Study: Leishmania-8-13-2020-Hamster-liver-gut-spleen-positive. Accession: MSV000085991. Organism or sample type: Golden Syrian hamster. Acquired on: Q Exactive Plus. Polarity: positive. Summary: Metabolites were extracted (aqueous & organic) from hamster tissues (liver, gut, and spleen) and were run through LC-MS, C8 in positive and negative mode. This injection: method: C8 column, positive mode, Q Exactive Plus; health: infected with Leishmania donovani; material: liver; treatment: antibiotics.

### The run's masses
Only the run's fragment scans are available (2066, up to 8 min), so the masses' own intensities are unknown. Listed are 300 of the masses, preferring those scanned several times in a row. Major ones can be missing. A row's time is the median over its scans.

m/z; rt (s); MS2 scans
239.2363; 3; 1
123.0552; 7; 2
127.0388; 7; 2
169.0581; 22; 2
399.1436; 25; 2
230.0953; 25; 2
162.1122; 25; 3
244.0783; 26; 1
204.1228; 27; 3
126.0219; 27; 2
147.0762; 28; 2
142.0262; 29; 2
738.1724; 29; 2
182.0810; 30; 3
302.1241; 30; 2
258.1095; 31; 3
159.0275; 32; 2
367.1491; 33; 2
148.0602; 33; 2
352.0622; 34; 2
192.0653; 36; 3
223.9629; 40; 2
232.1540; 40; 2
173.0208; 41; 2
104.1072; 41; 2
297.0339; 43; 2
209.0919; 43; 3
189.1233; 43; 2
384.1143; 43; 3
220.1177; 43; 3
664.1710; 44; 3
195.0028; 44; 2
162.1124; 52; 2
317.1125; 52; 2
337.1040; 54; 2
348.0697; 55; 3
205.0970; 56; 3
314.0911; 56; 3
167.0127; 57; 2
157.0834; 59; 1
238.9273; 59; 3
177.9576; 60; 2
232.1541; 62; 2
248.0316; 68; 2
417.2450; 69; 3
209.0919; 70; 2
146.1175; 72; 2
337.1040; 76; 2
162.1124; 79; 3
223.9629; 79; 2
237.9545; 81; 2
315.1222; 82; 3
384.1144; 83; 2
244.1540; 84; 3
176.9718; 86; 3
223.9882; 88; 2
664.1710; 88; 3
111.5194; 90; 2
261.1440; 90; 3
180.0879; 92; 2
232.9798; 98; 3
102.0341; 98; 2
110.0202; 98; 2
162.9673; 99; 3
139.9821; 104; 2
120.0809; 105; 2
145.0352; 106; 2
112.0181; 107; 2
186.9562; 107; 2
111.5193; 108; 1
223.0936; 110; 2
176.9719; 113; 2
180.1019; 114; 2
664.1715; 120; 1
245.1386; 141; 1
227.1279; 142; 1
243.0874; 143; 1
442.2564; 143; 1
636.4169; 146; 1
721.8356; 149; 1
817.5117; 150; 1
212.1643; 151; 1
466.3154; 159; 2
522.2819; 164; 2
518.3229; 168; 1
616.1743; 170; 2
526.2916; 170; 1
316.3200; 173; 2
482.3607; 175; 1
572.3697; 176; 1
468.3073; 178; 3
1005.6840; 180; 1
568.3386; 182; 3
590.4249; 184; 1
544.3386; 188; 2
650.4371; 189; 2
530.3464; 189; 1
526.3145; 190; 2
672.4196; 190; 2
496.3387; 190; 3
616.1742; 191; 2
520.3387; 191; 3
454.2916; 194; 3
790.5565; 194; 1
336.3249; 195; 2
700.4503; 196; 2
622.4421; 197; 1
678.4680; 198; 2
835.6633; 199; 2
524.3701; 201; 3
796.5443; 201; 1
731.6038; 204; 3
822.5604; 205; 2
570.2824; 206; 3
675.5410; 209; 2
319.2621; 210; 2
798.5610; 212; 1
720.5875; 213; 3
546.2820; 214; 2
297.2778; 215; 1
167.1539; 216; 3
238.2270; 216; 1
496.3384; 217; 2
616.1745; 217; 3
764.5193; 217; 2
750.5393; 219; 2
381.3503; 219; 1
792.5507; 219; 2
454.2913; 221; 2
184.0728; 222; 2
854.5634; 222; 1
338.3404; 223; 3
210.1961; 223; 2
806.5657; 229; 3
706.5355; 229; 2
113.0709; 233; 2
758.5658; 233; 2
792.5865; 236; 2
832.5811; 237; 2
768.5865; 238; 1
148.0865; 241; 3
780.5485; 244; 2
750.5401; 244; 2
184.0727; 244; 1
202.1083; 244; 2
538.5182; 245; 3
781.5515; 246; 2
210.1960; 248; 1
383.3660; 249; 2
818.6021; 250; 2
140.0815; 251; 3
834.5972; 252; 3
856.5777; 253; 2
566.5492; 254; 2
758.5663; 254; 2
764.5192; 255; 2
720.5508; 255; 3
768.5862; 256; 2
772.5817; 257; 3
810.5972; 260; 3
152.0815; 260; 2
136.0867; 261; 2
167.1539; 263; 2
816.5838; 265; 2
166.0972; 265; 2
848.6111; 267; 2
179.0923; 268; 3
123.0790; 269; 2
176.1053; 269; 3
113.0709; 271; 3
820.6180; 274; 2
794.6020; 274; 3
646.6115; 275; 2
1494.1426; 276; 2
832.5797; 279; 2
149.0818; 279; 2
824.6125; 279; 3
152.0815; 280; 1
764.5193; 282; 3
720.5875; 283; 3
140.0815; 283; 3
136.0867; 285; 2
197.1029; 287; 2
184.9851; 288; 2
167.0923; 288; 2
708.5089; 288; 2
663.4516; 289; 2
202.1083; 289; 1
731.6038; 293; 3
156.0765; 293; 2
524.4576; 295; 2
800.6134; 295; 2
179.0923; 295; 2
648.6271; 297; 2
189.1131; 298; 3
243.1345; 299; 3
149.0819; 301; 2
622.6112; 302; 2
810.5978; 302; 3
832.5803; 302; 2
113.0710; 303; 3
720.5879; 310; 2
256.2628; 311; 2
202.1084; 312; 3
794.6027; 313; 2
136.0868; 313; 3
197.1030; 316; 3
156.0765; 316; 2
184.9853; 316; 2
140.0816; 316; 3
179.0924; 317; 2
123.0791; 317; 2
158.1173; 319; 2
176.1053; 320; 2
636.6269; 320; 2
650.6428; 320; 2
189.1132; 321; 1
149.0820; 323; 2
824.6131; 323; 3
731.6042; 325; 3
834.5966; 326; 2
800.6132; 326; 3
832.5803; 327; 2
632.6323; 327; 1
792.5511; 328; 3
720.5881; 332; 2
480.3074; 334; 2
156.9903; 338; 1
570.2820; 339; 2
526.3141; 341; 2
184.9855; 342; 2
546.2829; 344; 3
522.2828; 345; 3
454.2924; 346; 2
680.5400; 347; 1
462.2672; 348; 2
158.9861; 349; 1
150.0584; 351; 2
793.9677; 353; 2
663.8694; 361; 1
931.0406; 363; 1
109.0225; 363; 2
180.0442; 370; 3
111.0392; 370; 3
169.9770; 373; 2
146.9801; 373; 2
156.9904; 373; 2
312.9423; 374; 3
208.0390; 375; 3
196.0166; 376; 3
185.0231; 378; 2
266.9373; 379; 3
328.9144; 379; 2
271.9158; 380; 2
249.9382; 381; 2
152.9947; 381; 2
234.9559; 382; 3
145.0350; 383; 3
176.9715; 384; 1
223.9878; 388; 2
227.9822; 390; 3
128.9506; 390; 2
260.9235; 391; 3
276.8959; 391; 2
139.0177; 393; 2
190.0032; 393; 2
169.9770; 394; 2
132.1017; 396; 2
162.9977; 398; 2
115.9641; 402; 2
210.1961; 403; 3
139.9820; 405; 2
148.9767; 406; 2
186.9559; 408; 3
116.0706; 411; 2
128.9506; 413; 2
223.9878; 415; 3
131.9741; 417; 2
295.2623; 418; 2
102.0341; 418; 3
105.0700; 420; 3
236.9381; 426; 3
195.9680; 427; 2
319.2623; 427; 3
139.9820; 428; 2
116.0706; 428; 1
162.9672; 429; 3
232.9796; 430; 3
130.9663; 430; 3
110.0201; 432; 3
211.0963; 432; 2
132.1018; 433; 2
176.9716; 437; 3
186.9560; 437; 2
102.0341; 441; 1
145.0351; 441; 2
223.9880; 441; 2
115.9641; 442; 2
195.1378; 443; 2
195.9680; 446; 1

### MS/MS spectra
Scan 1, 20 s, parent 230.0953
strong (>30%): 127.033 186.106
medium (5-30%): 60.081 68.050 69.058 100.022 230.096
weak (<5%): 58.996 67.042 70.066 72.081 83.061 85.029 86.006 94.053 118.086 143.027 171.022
Losses: CO2 (carbon dioxide) to 186.106. Diagnostic: 60.081 protonated trimethylamine. C9H15N3O2S, seen as [M+H]+. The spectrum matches Ergothioneine, C[N+](C)(C)C(Cc1c[nH]c(=S)[nH]1)C(=O)[O-] (MSI level 2). (Carboxylic acids and derivatives)

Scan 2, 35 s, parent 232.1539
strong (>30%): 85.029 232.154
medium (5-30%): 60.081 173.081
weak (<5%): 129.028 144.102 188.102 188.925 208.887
Level 3: CAR 4:0 | C11H21NO4 | [M+H]+.

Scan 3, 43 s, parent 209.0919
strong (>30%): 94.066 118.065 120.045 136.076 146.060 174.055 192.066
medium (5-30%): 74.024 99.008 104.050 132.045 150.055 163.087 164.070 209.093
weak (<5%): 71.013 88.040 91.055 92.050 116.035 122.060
Level 2: Kynurenine | C10H12N2O3 | [M+H]+ | Nc1ccccc1C(=O)CC(N)C(=O)O. Compound class: Organic oxygen compounds / Organooxygen compounds.

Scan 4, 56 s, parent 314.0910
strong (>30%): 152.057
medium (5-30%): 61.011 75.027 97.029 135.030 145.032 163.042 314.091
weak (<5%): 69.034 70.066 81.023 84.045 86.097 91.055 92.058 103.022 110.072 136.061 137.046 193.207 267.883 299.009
Tentatively CSCC1OC(n2cnc3c(=O)[nH]c(N)nc32)C(O)C1O (C11H15N5O4S, [M+H]+). Class: 5'-deoxyribonucleosides.
Possible structures for C11H15N5O4S [M+H]+ (probability): CSCC1OC(n2cnc3c(=O)[nH]c(N)nc32)C(O)C1O 52%; CSCC1OC(n2c(=O)[nH]c3c(N)ncnc32)C(O)C1O 4%; other 44%

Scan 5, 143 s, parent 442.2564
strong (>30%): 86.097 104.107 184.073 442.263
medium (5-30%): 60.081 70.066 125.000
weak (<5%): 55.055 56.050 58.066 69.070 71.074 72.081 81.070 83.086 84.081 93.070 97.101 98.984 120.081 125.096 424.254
Fragment formulas: 184.073 C5H15NO4P+, 104.107 C5H14NO+. Tentatively the lipid LPC 11:0;O (C19H40NO8P, [M+H]+).

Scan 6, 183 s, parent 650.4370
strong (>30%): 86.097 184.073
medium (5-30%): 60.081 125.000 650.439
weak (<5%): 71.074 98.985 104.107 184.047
Likely the lipid PC 25:1;O (C33H65NO9P, [M]+).

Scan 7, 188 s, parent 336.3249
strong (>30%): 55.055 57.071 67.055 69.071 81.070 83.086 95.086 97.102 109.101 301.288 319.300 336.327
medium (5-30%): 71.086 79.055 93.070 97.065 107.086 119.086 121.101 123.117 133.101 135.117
Neutral losses: NH3 to 319.300, H2O + NH3 to 301.288. Tentatively the lipid FA 22:2 amide (C22H41NO, [M+H]+).

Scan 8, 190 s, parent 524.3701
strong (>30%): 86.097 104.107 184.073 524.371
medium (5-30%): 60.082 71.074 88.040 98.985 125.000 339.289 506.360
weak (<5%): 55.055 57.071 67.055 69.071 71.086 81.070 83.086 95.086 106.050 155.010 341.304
LPC 18:0, C26H54NO7P, [M+H]+; lysophosphatidylcholine by its class-specific fragments.

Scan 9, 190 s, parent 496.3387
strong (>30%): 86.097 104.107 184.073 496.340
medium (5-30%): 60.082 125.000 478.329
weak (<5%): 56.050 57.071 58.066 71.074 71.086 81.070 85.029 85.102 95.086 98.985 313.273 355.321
Lipid: LPC 16:0 (C24H50NO7P, [M+H]+).

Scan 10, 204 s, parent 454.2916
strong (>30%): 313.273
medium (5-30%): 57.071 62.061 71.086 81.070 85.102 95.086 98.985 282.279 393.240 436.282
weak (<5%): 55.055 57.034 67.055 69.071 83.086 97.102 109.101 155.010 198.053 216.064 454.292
[M+H]+ of LPE 16:0, C21H44NO7P (rule-based lipid annotation).

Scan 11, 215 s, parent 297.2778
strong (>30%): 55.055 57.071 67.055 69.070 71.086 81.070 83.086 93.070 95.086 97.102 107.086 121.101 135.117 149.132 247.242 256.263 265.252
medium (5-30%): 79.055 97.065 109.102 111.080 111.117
Neutral losses: CH4O to 265.252. Fragment formulas: 265.252 C18H33O+, 247.242 C18H31+, 83.086 C6H11+, 69.070 C5H9+. Tentatively the lipid FA 18:1 methyl ester (C19H36O2, [M+H]+).

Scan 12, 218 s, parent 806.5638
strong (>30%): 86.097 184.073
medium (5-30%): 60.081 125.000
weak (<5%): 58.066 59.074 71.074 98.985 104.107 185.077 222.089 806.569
Peaks explained: 184.073 C5H15NO4P+, 125.000 C2H6O4P+, 86.097 C5H12N+, 60.081 C3H10N+. Lipid: PC 38:6 (C46H80NO8P, [M+H]+).

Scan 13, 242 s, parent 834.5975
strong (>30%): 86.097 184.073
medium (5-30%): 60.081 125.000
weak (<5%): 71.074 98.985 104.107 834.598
Fragments: 184.073 C5H15NO4P+, 125.000 C2H6O4P+, 86.097 C5H12N+. Fragments are those of a phosphatidylcholine. Mass fits PC 40:6, C48H84NO8P, as [M+H]+. Only the total of carbons and double bonds is known.

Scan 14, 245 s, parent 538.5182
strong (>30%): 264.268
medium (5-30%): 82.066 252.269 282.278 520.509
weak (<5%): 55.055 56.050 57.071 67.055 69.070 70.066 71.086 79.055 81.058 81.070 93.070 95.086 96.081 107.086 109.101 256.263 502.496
The fragments point to ceramide: Cer 18:1;O2/16:0, C34H67NO3, [M+H]+.

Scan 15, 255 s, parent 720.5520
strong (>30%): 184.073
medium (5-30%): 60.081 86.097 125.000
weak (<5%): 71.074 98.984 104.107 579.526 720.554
Fragments are those of a phosphatidylcholine. Mass fits PC 31:0, C39H78NO8P, as [M+H]+.

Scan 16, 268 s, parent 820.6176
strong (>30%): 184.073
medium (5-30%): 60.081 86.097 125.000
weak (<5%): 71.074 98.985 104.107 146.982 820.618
Lipid: PC O-40:6 (C48H86NO7P, [M+H]+).

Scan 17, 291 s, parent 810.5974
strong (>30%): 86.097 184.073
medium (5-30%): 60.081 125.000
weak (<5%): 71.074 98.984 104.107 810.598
phosphatidylcholine; PC 38:4; C46H84NO8P; [M+H]+.

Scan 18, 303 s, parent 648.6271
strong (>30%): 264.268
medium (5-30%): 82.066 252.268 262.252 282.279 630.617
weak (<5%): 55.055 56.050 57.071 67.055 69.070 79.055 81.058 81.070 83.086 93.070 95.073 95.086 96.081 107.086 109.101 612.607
Peaks explained: 264.268 C18H34N+, 82.066 C5H8N+. ceramide; Cer 18:1;O2/24:1; C42H81NO3; [M+H]+.

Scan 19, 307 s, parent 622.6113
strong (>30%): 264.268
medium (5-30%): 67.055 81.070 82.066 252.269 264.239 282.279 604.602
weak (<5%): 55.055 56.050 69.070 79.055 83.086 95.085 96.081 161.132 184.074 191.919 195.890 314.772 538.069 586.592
Fragments: 604.602 C40H78NO2+, 282.279 C18H36NO+, 264.268 C18H34N+, 82.066 C5H8N+. Cer 18:1;O2/22:0, C40H79NO3, [M+H]+; ceramide by its class-specific fragments.

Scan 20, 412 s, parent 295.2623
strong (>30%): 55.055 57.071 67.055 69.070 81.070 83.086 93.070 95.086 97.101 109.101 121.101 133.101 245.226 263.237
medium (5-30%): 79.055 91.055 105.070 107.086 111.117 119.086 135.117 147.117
Neutral losses: CH4O to 263.237. Tentatively the lipid FA 18:1;O methyl ester (C19H36O3, [M+H-H2O]+).

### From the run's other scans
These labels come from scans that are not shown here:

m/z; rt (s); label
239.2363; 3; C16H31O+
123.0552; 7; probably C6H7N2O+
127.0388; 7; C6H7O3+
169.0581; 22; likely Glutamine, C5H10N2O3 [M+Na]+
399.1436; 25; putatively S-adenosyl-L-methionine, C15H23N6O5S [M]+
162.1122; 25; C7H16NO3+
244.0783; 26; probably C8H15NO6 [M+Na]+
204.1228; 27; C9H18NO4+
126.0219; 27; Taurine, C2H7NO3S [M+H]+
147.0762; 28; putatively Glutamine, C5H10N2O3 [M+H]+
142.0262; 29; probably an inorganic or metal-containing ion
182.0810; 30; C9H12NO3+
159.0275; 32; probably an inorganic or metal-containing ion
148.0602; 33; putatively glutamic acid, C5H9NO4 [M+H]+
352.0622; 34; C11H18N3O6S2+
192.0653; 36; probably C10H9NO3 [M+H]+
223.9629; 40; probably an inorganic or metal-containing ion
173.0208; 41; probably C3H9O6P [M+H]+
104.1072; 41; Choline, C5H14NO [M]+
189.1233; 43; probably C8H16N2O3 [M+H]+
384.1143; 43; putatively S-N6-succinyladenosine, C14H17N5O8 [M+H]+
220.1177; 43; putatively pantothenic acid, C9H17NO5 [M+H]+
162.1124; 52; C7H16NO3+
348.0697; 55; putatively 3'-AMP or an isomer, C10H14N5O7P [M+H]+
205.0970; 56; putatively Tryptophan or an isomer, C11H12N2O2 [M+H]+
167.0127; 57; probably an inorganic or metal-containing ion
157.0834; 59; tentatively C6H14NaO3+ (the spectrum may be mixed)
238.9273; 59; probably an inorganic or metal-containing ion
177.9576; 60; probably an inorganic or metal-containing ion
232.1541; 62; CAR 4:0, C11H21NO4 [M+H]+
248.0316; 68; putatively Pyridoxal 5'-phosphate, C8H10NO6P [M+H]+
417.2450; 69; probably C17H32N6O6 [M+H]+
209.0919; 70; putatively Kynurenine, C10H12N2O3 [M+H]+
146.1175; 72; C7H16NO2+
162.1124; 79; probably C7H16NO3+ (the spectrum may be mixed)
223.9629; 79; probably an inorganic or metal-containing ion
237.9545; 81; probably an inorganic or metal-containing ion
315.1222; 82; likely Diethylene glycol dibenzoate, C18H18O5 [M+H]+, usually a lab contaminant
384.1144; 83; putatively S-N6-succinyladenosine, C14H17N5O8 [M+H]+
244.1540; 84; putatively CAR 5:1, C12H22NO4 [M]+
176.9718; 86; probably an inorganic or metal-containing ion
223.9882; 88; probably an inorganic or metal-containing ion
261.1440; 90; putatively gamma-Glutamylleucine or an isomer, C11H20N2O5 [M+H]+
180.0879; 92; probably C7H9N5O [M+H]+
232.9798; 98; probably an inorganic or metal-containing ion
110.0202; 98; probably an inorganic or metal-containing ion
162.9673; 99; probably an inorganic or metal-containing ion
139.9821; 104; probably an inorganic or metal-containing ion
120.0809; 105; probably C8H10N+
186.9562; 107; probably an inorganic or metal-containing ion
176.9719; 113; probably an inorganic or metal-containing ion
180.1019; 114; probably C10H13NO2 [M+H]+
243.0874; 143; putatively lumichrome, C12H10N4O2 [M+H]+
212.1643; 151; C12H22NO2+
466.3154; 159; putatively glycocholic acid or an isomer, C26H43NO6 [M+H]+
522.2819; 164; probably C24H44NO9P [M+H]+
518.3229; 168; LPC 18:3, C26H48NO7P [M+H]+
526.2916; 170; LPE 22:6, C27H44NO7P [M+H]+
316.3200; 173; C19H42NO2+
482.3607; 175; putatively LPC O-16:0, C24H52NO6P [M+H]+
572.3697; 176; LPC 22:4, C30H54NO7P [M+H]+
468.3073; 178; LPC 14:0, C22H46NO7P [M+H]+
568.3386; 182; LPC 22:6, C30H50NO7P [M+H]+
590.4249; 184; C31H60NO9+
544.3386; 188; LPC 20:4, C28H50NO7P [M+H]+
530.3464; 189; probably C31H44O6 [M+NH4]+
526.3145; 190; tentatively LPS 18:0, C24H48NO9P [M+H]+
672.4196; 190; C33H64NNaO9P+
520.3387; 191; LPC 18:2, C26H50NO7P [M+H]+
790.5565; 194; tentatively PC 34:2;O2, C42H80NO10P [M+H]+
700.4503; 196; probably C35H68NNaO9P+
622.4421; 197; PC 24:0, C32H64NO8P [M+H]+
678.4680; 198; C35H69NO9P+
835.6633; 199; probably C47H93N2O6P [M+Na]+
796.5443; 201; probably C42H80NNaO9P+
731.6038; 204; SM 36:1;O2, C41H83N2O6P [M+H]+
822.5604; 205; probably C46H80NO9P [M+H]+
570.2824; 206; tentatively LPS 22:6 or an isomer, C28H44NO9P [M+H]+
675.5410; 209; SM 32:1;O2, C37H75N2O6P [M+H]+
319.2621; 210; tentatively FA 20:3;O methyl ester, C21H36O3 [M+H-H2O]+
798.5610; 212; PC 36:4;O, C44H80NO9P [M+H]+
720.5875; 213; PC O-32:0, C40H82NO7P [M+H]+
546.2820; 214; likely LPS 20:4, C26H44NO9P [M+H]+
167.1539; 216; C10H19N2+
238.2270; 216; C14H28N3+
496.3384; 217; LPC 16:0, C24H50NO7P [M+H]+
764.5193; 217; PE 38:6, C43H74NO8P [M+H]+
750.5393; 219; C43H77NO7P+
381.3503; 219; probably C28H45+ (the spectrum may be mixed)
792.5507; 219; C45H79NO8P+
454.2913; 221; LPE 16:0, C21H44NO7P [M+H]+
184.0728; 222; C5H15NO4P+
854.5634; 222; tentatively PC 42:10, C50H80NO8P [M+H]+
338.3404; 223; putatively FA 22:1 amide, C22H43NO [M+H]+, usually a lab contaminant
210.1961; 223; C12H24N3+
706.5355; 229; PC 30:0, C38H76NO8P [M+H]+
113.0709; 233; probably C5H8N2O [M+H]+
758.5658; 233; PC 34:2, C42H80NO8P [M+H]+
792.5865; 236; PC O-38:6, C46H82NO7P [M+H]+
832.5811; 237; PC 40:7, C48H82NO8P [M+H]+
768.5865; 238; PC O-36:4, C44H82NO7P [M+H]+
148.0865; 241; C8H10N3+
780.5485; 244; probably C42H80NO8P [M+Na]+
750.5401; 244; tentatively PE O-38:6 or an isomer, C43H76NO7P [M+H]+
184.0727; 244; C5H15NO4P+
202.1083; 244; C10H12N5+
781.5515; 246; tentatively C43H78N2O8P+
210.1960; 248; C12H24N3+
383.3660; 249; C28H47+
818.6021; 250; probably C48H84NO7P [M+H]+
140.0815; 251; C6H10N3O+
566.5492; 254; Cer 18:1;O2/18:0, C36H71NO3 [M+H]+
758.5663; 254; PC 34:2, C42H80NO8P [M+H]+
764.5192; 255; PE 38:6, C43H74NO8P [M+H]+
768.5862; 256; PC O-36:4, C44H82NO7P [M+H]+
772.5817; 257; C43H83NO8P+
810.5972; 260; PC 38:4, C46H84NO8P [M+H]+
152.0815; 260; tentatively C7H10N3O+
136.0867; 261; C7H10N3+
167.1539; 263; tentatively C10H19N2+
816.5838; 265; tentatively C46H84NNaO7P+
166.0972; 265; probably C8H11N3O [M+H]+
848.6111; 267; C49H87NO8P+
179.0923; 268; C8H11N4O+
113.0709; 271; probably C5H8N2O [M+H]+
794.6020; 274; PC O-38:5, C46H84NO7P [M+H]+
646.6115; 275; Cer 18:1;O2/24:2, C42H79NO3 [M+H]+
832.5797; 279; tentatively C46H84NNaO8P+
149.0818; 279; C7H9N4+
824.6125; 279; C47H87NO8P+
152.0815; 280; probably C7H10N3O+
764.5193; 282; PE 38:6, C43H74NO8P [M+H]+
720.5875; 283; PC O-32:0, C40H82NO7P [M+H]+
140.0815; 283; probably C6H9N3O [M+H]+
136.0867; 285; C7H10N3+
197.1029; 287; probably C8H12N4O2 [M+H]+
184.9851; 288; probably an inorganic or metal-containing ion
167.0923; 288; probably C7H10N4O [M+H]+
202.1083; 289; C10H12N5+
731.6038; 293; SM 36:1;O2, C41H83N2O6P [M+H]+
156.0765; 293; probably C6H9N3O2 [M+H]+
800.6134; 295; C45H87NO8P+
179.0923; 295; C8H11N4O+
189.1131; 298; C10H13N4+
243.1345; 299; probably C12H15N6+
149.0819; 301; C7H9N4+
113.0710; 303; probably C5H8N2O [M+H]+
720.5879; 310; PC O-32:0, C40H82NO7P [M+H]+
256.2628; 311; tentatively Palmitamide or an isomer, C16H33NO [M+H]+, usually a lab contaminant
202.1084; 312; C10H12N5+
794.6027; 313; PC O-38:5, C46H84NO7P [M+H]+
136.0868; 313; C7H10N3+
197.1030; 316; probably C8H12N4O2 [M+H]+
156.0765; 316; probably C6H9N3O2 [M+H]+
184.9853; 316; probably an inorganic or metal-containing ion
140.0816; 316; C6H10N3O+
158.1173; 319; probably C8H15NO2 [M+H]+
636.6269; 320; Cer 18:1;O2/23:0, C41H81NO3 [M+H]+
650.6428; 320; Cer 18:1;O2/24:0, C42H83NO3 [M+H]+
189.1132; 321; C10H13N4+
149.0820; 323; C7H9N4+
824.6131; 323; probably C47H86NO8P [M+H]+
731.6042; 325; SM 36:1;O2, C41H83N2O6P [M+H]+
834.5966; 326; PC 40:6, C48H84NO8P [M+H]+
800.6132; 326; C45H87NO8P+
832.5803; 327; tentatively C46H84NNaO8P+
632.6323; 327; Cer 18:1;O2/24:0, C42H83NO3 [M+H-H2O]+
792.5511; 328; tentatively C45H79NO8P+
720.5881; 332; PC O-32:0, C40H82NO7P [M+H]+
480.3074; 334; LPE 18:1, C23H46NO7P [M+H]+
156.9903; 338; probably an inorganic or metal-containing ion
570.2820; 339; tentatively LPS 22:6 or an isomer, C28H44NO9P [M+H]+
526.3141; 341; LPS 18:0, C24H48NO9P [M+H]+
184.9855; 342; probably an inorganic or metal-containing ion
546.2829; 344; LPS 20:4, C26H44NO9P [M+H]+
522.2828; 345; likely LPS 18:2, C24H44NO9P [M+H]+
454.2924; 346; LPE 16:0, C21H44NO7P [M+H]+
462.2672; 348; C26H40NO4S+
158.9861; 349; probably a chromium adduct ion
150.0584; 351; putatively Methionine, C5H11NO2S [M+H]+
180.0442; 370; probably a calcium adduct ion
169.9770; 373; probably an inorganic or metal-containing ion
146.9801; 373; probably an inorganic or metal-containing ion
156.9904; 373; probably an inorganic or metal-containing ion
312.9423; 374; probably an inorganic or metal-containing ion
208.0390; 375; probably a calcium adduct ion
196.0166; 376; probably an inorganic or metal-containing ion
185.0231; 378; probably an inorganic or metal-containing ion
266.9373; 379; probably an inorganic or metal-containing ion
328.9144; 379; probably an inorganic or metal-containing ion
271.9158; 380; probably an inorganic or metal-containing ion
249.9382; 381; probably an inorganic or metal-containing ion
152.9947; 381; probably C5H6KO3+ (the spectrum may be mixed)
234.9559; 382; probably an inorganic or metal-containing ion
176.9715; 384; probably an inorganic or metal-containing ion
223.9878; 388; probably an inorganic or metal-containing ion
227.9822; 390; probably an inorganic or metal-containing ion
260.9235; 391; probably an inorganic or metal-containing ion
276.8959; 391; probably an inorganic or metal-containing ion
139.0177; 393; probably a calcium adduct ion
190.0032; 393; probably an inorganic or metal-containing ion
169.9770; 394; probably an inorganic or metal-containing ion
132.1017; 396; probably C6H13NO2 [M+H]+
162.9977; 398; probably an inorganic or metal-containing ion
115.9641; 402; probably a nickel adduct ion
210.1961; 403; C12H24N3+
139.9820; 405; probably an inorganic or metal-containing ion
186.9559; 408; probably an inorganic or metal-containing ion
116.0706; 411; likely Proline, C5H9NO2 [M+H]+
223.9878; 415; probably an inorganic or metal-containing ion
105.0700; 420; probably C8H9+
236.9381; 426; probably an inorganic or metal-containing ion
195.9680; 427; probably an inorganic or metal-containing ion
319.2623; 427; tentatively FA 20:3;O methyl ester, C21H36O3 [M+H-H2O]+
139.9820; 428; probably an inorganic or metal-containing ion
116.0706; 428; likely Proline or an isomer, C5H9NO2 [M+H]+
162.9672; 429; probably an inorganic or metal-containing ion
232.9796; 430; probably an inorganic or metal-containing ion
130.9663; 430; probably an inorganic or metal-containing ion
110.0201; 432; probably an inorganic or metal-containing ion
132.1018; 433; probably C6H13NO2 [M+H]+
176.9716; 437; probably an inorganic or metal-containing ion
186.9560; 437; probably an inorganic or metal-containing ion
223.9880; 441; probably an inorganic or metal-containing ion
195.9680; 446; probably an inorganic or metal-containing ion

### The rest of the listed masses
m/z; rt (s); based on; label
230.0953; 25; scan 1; putatively Ergothioneine, C9H15N3O2S [M+H]+
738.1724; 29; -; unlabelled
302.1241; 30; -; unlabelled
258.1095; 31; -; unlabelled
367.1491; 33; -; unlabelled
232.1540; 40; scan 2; CAR 4:0, C11H21NO4 [M+H]+
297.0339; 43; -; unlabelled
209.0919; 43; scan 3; putatively Kynurenine, C10H12N2O3 [M+H]+
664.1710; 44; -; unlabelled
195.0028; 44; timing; probably [M+Na]+ of the molecule that gives 173.0208 (C3H9O6P)
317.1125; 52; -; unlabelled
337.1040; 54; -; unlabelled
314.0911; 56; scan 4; tentatively CSCC1OC(n2cnc3c(=O)[nH]c(N)nc32)C(O)C1O, C11H15N5O4S [M+H]+
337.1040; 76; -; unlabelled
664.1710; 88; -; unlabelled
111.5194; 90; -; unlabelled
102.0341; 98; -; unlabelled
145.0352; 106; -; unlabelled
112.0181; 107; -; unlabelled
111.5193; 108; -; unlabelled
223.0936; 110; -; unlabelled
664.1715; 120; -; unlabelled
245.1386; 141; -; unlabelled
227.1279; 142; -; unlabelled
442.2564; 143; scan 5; tentatively LPC 11:0;O, C19H40NO8P [M+H]+
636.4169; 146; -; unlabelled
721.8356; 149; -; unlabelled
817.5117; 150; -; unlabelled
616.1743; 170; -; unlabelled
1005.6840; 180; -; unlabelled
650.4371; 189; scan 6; likely PC 25:1;O, C33H65NO9P [M]+
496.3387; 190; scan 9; LPC 16:0, C24H50NO7P [M+H]+
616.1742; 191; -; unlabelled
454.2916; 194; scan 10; LPE 16:0, C21H44NO7P [M+H]+
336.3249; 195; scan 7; tentatively FA 22:2 amide, C22H41NO [M+H]+, usually a lab contaminant
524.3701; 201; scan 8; LPC 18:0, C26H54NO7P [M+H]+
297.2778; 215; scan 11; tentatively FA 18:1 methyl ester, C19H36O2 [M+H]+
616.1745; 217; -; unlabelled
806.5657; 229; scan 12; PC 38:6, C46H80NO8P [M+H]+
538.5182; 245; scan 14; Cer 18:1;O2/16:0, C34H67NO3 [M+H]+
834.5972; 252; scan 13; PC 40:6, C48H84NO8P [M+H]+
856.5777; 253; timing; probably [M+Na]+ of the molecule that gives 834.5972 (PC 40:6)
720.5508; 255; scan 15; PC 31:0, C39H78NO8P [M+H]+
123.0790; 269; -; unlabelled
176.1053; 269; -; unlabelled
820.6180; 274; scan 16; PC O-40:6, C48H86NO7P [M+H]+
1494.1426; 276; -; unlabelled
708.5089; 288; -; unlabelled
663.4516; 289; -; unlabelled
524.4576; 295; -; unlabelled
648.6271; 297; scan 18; Cer 18:1;O2/24:1, C42H81NO3 [M+H]+
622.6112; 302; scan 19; Cer 18:1;O2/22:0, C40H79NO3 [M+H]+
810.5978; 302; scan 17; PC 38:4, C46H84NO8P [M+H]+
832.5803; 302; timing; probably [M+Na]+ of the molecule that gives 810.5978 (PC 38:4)
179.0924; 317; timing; probably [M+H-H2O]+ of the molecule that gives 197.1030 (C8H12N4O2)
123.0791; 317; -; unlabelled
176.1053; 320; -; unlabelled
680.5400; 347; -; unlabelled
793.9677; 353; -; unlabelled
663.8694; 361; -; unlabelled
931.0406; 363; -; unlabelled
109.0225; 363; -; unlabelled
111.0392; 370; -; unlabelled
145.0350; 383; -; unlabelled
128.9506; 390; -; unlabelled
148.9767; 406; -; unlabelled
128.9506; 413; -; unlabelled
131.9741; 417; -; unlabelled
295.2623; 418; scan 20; tentatively FA 18:1;O methyl ester, C19H36O3 [M+H-H2O]+
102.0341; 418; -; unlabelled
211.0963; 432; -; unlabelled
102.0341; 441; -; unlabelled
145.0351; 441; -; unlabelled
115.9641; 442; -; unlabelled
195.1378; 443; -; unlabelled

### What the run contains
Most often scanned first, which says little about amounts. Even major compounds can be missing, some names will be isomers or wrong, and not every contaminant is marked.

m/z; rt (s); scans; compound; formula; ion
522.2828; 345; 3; likely LPS 18:2; C24H44NO9P; [M+H]+
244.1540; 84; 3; putatively CAR 5:1; C12H22NO4; [M]+
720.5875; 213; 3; PC O-32:0; C40H82NO7P; [M+H]+
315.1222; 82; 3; likely Diethylene glycol dibenzoate, usually a lab contaminant; C18H18O5; [M+H]+
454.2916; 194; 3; LPE 16:0; C21H44NO7P; [M+H]+
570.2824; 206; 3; tentatively LPS 22:6 or an isomer; C28H44NO9P; [M+H]+
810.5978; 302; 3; PC 38:4; C46H84NO8P; [M+H]+
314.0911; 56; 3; tentatively CSCC1OC(n2cnc3c(=O)[nH]c(N)nc32)C(O)C1O; C11H15N5O4S; [M+H]+
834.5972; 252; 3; PC 40:6; C48H84NO8P; [M+H]+
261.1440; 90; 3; putatively gamma-Glutamylleucine or an isomer; C11H20N2O5; [M+H]+
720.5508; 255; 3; PC 31:0; C39H78NO8P; [M+H]+
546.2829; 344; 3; LPS 20:4; C26H44NO9P; [M+H]+
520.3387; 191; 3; LPC 18:2; C26H50NO7P; [M+H]+
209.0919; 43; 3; putatively Kynurenine; C10H12N2O3; [M+H]+
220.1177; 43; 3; putatively pantothenic acid; C9H17NO5; [M+H]+
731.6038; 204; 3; SM 36:1;O2; C41H83N2O6P; [M+H]+
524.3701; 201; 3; LPC 18:0; C26H54NO7P; [M+H]+
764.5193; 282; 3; PE 38:6; C43H74NO8P; [M+H]+
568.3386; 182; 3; LPC 22:6; C30H50NO7P; [M+H]+
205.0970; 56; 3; putatively Tryptophan or an isomer; C11H12N2O2; [M+H]+
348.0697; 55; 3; putatively 3'-AMP or an isomer; C10H14N5O7P; [M+H]+
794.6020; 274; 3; PC O-38:5; C46H84NO7P; [M+H]+
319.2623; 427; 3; tentatively FA 20:3;O methyl ester; C21H36O3; [M+H-H2O]+
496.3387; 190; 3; LPC 16:0; C24H50NO7P; [M+H]+
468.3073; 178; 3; LPC 14:0; C22H46NO7P; [M+H]+
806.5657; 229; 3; PC 38:6; C46H80NO8P; [M+H]+
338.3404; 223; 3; putatively FA 22:1 amide, usually a lab contaminant; C22H43NO; [M+H]+
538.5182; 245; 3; Cer 18:1;O2/16:0; C34H67NO3; [M+H]+
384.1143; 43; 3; putatively S-N6-succinyladenosine; C14H17N5O8; [M+H]+
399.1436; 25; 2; putatively S-adenosyl-L-methionine; C15H23N6O5S; [M]+
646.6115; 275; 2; Cer 18:1;O2/24:2; C42H79NO3; [M+H]+
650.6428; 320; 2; Cer 18:1;O2/24:0; C42H83NO3; [M+H]+
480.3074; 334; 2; LPE 18:1; C23H46NO7P; [M+H]+
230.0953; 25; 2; putatively Ergothioneine; C9H15N3O2S; [M+H]+
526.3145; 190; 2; tentatively LPS 18:0; C24H48NO9P; [M+H]+
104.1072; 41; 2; Choline; C5H14NO; [M]+
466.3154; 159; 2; putatively glycocholic acid or an isomer; C26H43NO6; [M+H]+
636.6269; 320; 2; Cer 18:1;O2/23:0; C41H81NO3; [M+H]+
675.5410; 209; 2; SM 32:1;O2; C37H75N2O6P; [M+H]+
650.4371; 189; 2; likely PC 25:1;O; C33H65NO9P; [M]+
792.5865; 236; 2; PC O-38:6; C46H82NO7P; [M+H]+
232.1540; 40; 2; CAR 4:0; C11H21NO4; [M+H]+
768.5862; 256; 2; PC O-36:4; C44H82NO7P; [M+H]+
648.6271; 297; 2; Cer 18:1;O2/24:1; C42H81NO3; [M+H]+
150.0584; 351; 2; putatively Methionine; C5H11NO2S; [M+H]+
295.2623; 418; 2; tentatively FA 18:1;O methyl ester; C19H36O3; [M+H-H2O]+
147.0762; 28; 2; putatively Glutamine; C5H10N2O3; [M+H]+
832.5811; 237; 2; PC 40:7; C48H82NO8P; [M+H]+
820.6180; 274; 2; PC O-40:6; C48H86NO7P; [M+H]+
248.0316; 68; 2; putatively Pyridoxal 5'-phosphate; C8H10NO6P; [M+H]+
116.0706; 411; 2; likely Proline; C5H9NO2; [M+H]+
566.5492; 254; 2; Cer 18:1;O2/18:0; C36H71NO3; [M+H]+
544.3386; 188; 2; LPC 20:4; C28H50NO7P; [M+H]+
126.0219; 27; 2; Taurine; C2H7NO3S; [M+H]+
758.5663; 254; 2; PC 34:2; C42H80NO8P; [M+H]+
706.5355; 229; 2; PC 30:0; C38H76NO8P; [M+H]+
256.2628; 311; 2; tentatively Palmitamide or an isomer, usually a lab contaminant; C16H33NO; [M+H]+
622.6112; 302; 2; Cer 18:1;O2/22:0; C40H79NO3; [M+H]+
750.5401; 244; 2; tentatively PE O-38:6 or an isomer; C43H76NO7P; [M+H]+
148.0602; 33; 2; putatively glutamic acid; C5H9NO4; [M+H]+
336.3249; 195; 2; tentatively FA 22:2 amide, usually a lab contaminant; C22H41NO; [M+H]+
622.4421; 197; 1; PC 24:0; C32H64NO8P; [M+H]+
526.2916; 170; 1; LPE 22:6; C27H44NO7P; [M+H]+
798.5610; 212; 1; PC 36:4;O; C44H80NO9P; [M+H]+
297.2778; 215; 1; tentatively FA 18:1 methyl ester; C19H36O2; [M+H]+
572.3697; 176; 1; LPC 22:4; C30H54NO7P; [M+H]+
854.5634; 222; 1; tentatively PC 42:10; C50H80NO8P; [M+H]+
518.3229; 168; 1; LPC 18:3; C26H48NO7P; [M+H]+
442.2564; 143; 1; tentatively LPC 11:0;O; C19H40NO8P; [M+H]+
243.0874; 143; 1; putatively lumichrome; C12H10N4O2; [M+H]+